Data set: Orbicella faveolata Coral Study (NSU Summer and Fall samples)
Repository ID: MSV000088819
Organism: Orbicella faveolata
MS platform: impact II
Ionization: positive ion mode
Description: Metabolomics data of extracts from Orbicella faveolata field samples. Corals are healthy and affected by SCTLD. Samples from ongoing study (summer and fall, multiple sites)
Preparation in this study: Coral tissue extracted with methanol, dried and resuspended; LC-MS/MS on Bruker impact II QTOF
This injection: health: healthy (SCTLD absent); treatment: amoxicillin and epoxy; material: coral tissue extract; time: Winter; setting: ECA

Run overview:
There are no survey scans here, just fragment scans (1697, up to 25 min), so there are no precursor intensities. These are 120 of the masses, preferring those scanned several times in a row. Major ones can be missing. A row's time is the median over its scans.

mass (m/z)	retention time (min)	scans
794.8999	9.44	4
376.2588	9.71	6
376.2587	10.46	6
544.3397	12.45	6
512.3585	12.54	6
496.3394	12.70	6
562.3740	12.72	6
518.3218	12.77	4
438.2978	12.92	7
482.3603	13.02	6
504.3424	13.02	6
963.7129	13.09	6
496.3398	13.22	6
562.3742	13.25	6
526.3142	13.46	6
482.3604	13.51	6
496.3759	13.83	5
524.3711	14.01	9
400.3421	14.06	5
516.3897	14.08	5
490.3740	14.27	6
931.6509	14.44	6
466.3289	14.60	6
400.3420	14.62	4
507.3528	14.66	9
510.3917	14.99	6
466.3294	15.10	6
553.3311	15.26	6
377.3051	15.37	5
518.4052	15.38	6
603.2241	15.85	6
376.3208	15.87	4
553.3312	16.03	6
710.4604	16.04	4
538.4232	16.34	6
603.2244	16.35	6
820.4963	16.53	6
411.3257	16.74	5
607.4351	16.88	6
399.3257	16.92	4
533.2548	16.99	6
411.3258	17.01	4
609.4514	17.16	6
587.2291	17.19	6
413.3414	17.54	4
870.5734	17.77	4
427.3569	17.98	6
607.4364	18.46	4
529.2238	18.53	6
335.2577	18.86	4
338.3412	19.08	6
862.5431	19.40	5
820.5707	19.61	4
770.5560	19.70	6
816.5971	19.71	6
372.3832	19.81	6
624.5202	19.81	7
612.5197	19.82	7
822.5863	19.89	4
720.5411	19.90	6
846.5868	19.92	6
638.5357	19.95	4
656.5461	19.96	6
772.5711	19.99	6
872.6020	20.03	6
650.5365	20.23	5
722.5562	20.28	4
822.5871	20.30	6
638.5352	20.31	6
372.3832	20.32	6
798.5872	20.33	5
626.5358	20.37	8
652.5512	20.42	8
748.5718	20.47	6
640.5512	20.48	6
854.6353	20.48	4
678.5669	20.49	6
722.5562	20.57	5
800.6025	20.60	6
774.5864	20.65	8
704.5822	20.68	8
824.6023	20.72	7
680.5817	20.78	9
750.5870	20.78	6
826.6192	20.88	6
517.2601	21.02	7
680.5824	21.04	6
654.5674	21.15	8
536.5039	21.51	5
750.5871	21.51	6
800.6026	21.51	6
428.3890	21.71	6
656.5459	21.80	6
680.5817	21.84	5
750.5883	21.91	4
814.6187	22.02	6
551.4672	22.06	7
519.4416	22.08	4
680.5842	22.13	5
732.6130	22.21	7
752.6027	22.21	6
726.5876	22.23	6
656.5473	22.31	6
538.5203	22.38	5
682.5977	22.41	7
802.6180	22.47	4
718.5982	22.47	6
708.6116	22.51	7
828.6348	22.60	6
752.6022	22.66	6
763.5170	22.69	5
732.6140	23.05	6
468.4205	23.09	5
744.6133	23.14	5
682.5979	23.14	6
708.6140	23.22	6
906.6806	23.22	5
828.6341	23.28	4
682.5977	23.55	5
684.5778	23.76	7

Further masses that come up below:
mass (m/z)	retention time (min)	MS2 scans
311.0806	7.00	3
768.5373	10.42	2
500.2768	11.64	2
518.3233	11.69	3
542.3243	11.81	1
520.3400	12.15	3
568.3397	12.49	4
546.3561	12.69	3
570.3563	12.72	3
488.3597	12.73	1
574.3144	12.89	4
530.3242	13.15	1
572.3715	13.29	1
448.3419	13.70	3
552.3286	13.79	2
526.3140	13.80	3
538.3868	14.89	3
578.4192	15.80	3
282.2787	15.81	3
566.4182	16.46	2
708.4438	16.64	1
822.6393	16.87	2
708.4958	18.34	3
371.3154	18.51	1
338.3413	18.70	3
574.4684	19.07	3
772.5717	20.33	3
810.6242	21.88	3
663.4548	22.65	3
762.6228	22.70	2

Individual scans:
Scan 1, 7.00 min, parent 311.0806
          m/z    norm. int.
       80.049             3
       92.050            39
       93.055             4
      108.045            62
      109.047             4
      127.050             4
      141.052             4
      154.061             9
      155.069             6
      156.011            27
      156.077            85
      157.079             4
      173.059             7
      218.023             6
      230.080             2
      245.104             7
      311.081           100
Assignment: Putatively Sulfadimethoxine (C12H14N4O4S, [M+H]+): c1(S(=O)(=O)Nc2cc(OC)nc(OC)n2)ccc(N)cc1 The isomer Sulfadoxine (COc1ncnc(NS(=O)(=O)c2ccc(N)cc2)c1OC) fits about as well. (Benzenoids > Benzene and substituted derivatives)

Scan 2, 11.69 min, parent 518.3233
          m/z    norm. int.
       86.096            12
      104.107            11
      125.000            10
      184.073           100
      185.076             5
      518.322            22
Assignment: Lipid: LPC 18:3 (C26H48NO7P, [M+H]+).

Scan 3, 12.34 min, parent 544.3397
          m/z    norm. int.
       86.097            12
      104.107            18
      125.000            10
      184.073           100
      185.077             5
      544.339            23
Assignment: lysophosphatidylcholine; LPC 20:4; C28H50NO7P; [M+H]+. Double-bond position and branching are not determined.

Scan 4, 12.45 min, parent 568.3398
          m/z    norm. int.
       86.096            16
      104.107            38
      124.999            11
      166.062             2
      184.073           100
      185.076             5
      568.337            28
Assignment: Lipid: LPC 22:6 (C30H50NO7P, [M+H]+).

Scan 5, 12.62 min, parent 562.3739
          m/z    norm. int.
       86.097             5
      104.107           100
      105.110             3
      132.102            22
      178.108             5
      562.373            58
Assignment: [M+H]+ of C32H51NO7; a weak lead is LDGCC 22:6, CCC=CCC=CCC=CCC=CCC=CCC=CCCC(=O)OCC(O)COC(OCC[N+](C)(C)C)C(=O)[O-] or something close to it. Confidence 0.66. Likely class: Glycerolipids.

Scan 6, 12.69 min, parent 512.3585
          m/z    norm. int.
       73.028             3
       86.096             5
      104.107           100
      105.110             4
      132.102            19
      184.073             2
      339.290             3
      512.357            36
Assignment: [M+H]+ of C28H49NO7; a weak lead is LDGCC 18:3, CCC=CCC=CCC=CCCCCCCCC(=O)OCC(O)COC(OCC[N+](C)(C)C)C(=O)[O-] or something close to it. A better scan would help confirm this. Confidence 0.61.
Possible structures for C28H49NO7 [M+H]+ (probability):
LDGCC 18:3, CCC=CCC=CCC=CCCCCCCCC(=O)OCC(O)COC(OCC[N+](C)(C)C)C(=O)[O-] (0.46)
not listed (0.54)

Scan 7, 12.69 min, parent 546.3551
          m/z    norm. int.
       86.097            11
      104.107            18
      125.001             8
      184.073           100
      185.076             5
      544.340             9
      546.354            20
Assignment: Lipid: LPC 20:3 (C28H52NO7P, [M+H]+).

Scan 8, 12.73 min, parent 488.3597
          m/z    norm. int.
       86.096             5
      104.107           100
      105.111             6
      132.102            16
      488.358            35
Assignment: Likely CCCCCCC=CCCCCCCCC(=O)OCC(O)COC(OCC[N+](C)(C)C)C(=O)[O-] or a close isomer (C26H49NO7, [M+H]+). Confidence 0.77.

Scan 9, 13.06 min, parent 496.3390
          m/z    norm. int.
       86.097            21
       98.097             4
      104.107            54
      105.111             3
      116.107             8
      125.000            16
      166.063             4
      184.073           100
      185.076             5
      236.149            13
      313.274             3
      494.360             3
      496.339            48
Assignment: Level 3: LPC 16:0 | C24H50NO7P | [M+H]+. Branching and the place of the chain on the backbone are not determined.

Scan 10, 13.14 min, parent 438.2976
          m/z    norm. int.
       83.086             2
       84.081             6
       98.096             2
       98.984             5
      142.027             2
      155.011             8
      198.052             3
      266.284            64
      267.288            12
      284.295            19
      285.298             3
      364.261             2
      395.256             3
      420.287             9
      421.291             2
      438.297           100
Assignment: LPE O-16:1, C21H44NO6P, [M+H]+ (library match). Double-bond position and branching are not determined.

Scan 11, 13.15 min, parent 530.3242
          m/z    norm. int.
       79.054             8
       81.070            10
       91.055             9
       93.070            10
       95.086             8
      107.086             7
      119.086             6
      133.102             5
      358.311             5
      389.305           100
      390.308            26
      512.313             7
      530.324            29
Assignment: Lipid: LPE 22:4 (C27H48NO7P, [M+H]+).

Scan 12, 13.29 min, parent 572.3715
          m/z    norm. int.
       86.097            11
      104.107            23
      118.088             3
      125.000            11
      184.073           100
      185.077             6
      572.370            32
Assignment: LPC 22:4, C30H54NO7P, [M+H]+; lysophosphatidylcholine by its class-specific fragments.

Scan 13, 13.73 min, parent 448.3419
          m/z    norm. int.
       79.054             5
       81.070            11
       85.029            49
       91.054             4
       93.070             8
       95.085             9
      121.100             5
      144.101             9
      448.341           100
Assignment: Tentative: CAR 20:4 (C27H45NO4, [M+H]+).

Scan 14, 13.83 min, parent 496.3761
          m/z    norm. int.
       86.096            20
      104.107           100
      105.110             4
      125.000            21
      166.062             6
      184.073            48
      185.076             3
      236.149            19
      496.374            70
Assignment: Probably LPC O-17:0, C25H54NO6P, as [M+H]+. Confidence 0.79.

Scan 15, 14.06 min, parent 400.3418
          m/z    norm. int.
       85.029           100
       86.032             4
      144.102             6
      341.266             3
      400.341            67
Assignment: Level 3: CAR 16:0 | C23H45NO4 | [M+H]+.

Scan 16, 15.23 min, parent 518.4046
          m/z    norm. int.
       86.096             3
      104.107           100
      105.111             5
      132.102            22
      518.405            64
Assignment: [M+H]+ of C28H55NO7; a weak lead is LDGCC 18:0, CCCCCCCCCCCCCCCCCC(=O)OCC(O)COC(OCC[N+](C)(C)C)C(=O)[O-] or something close to it. Confidence 0.63.

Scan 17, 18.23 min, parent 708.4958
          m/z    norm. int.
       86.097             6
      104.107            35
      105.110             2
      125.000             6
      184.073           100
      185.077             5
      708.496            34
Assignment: Level 3: PC O-32:6 | C40H70NO7P | [M+H]+.

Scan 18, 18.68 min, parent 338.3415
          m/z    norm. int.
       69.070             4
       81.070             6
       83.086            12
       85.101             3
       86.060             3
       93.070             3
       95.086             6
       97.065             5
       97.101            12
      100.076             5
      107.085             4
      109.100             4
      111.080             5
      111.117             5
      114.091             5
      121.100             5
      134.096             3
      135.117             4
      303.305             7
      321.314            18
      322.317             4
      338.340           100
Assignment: [M+H]+ of FA 22:1 amide, C22H43NO. Confidence 0.94.

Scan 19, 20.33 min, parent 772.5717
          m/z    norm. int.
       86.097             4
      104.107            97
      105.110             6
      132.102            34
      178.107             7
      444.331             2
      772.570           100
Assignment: DGCC 36:6, C46H77NO8, [M+H]+ (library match). Belongs to DGCC betaine lipid.

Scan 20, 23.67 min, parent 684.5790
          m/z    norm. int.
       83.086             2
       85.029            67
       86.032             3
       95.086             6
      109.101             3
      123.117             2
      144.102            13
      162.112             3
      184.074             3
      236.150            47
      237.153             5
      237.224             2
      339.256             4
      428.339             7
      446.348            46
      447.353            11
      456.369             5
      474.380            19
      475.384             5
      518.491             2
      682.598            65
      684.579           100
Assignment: Level 3: DGTS 30:0 | C40H77NO7 | [M+H]+. Sum composition; the individual chains are not resolved.

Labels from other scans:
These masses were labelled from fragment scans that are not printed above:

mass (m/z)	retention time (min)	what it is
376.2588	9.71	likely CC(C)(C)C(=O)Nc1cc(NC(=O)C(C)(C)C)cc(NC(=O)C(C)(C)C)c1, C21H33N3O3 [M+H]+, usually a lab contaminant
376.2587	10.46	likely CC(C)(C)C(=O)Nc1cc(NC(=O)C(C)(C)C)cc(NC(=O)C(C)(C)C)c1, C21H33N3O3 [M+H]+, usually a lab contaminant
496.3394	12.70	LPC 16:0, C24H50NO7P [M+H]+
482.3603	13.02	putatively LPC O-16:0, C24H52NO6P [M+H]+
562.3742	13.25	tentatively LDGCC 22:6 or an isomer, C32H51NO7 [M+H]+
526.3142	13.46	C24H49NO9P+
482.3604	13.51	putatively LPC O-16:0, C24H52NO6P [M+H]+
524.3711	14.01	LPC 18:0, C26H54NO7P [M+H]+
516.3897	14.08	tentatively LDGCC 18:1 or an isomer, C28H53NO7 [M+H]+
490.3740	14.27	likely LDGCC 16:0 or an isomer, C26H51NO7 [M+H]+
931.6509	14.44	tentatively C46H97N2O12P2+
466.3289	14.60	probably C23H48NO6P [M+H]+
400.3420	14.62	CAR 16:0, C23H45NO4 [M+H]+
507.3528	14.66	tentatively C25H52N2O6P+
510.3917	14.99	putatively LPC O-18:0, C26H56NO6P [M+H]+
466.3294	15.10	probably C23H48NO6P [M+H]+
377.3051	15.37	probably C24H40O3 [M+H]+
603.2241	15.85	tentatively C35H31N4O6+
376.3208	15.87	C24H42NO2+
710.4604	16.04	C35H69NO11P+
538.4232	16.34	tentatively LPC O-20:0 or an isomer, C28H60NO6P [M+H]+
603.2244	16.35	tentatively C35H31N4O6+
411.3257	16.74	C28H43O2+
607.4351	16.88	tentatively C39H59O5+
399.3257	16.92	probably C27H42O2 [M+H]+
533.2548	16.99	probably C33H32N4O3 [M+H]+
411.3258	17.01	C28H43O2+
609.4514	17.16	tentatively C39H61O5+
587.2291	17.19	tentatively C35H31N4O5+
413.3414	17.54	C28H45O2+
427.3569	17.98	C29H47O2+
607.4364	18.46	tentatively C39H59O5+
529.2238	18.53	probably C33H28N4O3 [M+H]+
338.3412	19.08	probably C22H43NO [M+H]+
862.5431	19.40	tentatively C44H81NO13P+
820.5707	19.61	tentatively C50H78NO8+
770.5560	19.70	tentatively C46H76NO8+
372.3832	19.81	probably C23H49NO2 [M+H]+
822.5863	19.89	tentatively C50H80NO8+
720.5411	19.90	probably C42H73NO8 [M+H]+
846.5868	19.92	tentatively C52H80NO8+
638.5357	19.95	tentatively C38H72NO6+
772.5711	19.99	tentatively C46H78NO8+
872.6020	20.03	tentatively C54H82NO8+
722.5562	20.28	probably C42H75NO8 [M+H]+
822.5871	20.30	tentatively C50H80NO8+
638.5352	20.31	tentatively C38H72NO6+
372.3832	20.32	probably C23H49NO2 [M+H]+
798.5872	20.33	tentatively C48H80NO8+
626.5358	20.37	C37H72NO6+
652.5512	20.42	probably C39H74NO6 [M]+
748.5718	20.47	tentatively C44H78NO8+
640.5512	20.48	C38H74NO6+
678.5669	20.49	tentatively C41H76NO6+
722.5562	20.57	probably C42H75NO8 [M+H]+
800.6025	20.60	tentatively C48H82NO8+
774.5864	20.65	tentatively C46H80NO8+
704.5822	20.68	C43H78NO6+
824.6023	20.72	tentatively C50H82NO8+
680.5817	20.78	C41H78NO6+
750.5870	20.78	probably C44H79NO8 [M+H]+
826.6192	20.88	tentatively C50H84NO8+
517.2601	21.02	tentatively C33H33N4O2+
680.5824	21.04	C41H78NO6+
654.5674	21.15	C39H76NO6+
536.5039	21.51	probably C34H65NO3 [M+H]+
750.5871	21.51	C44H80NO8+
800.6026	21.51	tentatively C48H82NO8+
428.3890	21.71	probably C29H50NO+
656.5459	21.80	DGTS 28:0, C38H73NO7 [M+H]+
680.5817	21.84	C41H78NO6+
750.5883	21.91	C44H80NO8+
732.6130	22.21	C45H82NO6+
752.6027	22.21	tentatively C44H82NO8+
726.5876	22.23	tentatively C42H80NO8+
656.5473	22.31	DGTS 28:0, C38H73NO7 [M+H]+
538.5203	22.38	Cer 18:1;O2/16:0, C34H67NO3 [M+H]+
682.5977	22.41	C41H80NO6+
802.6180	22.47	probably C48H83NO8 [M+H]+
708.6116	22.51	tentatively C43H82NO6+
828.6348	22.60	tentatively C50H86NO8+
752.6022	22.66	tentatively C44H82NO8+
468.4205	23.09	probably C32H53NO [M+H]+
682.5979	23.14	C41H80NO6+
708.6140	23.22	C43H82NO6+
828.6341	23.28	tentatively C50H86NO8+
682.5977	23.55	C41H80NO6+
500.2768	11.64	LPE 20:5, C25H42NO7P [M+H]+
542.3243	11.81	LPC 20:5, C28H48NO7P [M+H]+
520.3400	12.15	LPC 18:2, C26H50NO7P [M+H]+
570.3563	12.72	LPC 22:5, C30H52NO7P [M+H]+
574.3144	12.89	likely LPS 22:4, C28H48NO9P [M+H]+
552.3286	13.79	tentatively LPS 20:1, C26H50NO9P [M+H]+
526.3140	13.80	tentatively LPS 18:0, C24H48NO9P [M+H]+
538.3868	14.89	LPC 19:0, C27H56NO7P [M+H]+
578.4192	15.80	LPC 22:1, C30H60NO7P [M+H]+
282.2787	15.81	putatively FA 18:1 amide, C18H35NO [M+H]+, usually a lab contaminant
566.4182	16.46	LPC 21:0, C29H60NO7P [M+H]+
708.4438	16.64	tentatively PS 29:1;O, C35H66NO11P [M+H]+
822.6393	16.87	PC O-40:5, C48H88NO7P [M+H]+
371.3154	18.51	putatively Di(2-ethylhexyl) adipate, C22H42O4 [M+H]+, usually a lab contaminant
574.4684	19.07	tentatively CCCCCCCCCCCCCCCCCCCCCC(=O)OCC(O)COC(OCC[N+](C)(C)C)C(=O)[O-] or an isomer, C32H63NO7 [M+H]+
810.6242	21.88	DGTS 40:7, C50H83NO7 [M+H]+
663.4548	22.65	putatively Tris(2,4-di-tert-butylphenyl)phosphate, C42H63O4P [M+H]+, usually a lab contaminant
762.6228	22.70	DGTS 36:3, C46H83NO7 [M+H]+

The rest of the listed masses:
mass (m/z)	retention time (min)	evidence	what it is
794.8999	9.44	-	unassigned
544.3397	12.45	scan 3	LPC 20:4, C28H50NO7P [M+H]+
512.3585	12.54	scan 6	tentatively LDGCC 18:3 or an isomer, C28H49NO7 [M+H]+
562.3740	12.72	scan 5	tentatively LDGCC 22:6 or an isomer, C32H51NO7 [M+H]+
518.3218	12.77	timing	probably [M+Na]+ of the molecule that gives 496.3394 (LPC 16:0)
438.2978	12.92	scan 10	putatively LPE O-16:1, C21H44NO6P [M+H]+
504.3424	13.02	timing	probably [M+Na]+ of the molecule that gives 482.3603 (putatively LPC O-16:0)
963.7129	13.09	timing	probably [2M+H]+ of the molecule that gives 482.3603 (putatively LPC O-16:0)
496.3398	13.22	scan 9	LPC 16:0, C24H50NO7P [M+H]+
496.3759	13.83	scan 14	likely LPC O-17:0, C25H54NO6P [M+H]+
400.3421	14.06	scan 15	CAR 16:0, C23H45NO4 [M+H]+
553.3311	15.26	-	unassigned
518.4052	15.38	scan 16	tentatively LDGCC 18:0 or an isomer, C28H55NO7 [M+H]+
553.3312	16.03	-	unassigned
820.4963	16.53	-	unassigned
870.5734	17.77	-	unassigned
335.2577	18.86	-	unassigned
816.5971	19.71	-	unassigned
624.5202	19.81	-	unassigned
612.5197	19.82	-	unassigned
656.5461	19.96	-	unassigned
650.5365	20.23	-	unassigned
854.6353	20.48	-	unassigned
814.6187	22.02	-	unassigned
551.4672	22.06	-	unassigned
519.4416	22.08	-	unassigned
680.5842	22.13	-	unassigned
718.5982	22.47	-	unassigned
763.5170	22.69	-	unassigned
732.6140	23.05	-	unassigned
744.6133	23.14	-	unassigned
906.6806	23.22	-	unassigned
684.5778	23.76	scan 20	DGTS 30:0, C40H77NO7 [M+H]+
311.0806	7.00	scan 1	putatively Sulfadimethoxine or an isomer, C12H14N4O4S [M+H]+, often an added standard
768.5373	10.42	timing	probably [2M+NH4]+ of the molecule that gives 376.2587 (C21H33N3O3), usually a lab contaminant
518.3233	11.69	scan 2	LPC 18:3, C26H48NO7P [M+H]+
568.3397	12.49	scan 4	LPC 22:6, C30H50NO7P [M+H]+
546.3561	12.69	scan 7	LPC 20:3, C28H52NO7P [M+H]+
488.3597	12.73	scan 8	likely CCCCCCC=CCCCCCCCC(=O)OCC(O)COC(OCC[N+](C)(C)C)C(=O)[O-] or an isomer, C26H49NO7 [M+H]+
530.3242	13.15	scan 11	LPE 22:4, C27H48NO7P [M+H]+
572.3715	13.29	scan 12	LPC 22:4, C30H54NO7P [M+H]+
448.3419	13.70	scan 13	tentatively CAR 20:4 or an isomer, C27H45NO4 [M+H]+
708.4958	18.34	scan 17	PC O-32:6, C40H70NO7P [M+H]+
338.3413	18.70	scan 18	FA 22:1 amide, C22H43NO [M+H]+, usually a lab contaminant
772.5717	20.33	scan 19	putatively DGCC 36:6, C46H77NO8 [M+H]+

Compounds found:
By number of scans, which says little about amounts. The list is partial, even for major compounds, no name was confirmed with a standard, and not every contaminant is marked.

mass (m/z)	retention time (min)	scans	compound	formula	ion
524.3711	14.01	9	LPC 18:0	C26H54NO7P	[M+H]+
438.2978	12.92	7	putatively LPE O-16:1	C21H44NO6P	[M+H]+
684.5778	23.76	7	DGTS 30:0	C40H77NO7	[M+H]+
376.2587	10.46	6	likely CC(C)(C)C(=O)Nc1cc(NC(=O)C(C)(C)C)cc(NC(=O)C(C)(C)C)c1, usually a lab contaminant	C21H33N3O3	[M+H]+
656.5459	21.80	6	DGTS 28:0	C38H73NO7	[M+H]+
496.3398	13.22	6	LPC 16:0	C24H50NO7P	[M+H]+
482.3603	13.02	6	putatively LPC O-16:0	C24H52NO6P	[M+H]+
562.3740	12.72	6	tentatively LDGCC 22:6 or an isomer	C32H51NO7	[M+H]+
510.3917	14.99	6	putatively LPC O-18:0	C26H56NO6P	[M+H]+
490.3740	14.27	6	likely LDGCC 16:0 or an isomer	C26H51NO7	[M+H]+
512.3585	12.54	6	tentatively LDGCC 18:3 or an isomer	C28H49NO7	[M+H]+
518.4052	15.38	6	tentatively LDGCC 18:0 or an isomer	C28H55NO7	[M+H]+
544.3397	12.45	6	LPC 20:4	C28H50NO7P	[M+H]+
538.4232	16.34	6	tentatively LPC O-20:0 or an isomer	C28H60NO6P	[M+H]+
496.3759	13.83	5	likely LPC O-17:0	C25H54NO6P	[M+H]+
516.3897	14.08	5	tentatively LDGCC 18:1 or an isomer	C28H53NO7	[M+H]+
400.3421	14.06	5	CAR 16:0	C23H45NO4	[M+H]+
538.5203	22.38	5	Cer 18:1;O2/16:0	C34H67NO3	[M+H]+
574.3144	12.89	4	likely LPS 22:4	C28H48NO9P	[M+H]+
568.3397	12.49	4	LPC 22:6	C30H50NO7P	[M+H]+
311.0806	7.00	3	putatively Sulfadimethoxine or an isomer, often an added standard	C12H14N4O4S	[M+H]+
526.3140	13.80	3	tentatively LPS 18:0	C24H48NO9P	[M+H]+
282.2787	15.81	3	putatively FA 18:1 amide, usually a lab contaminant	C18H35NO	[M+H]+
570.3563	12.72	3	LPC 22:5	C30H52NO7P	[M+H]+
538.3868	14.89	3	LPC 19:0	C27H56NO7P	[M+H]+
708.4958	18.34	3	PC O-32:6	C40H70NO7P	[M+H]+
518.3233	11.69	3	LPC 18:3	C26H48NO7P	[M+H]+
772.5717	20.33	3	putatively DGCC 36:6	C46H77NO8	[M+H]+
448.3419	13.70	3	tentatively CAR 20:4 or an isomer	C27H45NO4	[M+H]+
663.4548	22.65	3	putatively Tris(2,4-di-tert-butylphenyl)phosphate, usually a lab contaminant	C42H63O4P	[M+H]+
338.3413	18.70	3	FA 22:1 amide, usually a lab contaminant	C22H43NO	[M+H]+
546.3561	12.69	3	LPC 20:3	C28H52NO7P	[M+H]+
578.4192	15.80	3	LPC 22:1	C30H60NO7P	[M+H]+
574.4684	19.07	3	tentatively CCCCCCCCCCCCCCCCCCCCCC(=O)OCC(O)COC(OCC[N+](C)(C)C)C(=O)[O-] or an isomer	C32H63NO7	[M+H]+
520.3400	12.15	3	LPC 18:2	C26H50NO7P	[M+H]+
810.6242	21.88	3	DGTS 40:7	C50H83NO7	[M+H]+
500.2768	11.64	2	LPE 20:5	C25H42NO7P	[M+H]+
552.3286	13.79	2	tentatively LPS 20:1	C26H50NO9P	[M+H]+
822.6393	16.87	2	PC O-40:5	C48H88NO7P	[M+H]+
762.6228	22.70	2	DGTS 36:3	C46H83NO7	[M+H]+
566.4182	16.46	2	LPC 21:0	C29H60NO7P	[M+H]+
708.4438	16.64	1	tentatively PS 29:1;O	C35H66NO11P	[M+H]+
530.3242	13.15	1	LPE 22:4	C27H48NO7P	[M+H]+
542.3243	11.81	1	LPC 20:5	C28H48NO7P	[M+H]+
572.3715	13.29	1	LPC 22:4	C30H54NO7P	[M+H]+
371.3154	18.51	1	putatively Di(2-ethylhexyl) adipate, usually a lab contaminant	C22H42O4	[M+H]+
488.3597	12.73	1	likely CCCCCCC=CCCCCCCCC(=O)OCC(O)COC(OCC[N+](C)(C)C)C(=O)[O-] or an isomer	C26H49NO7	[M+H]+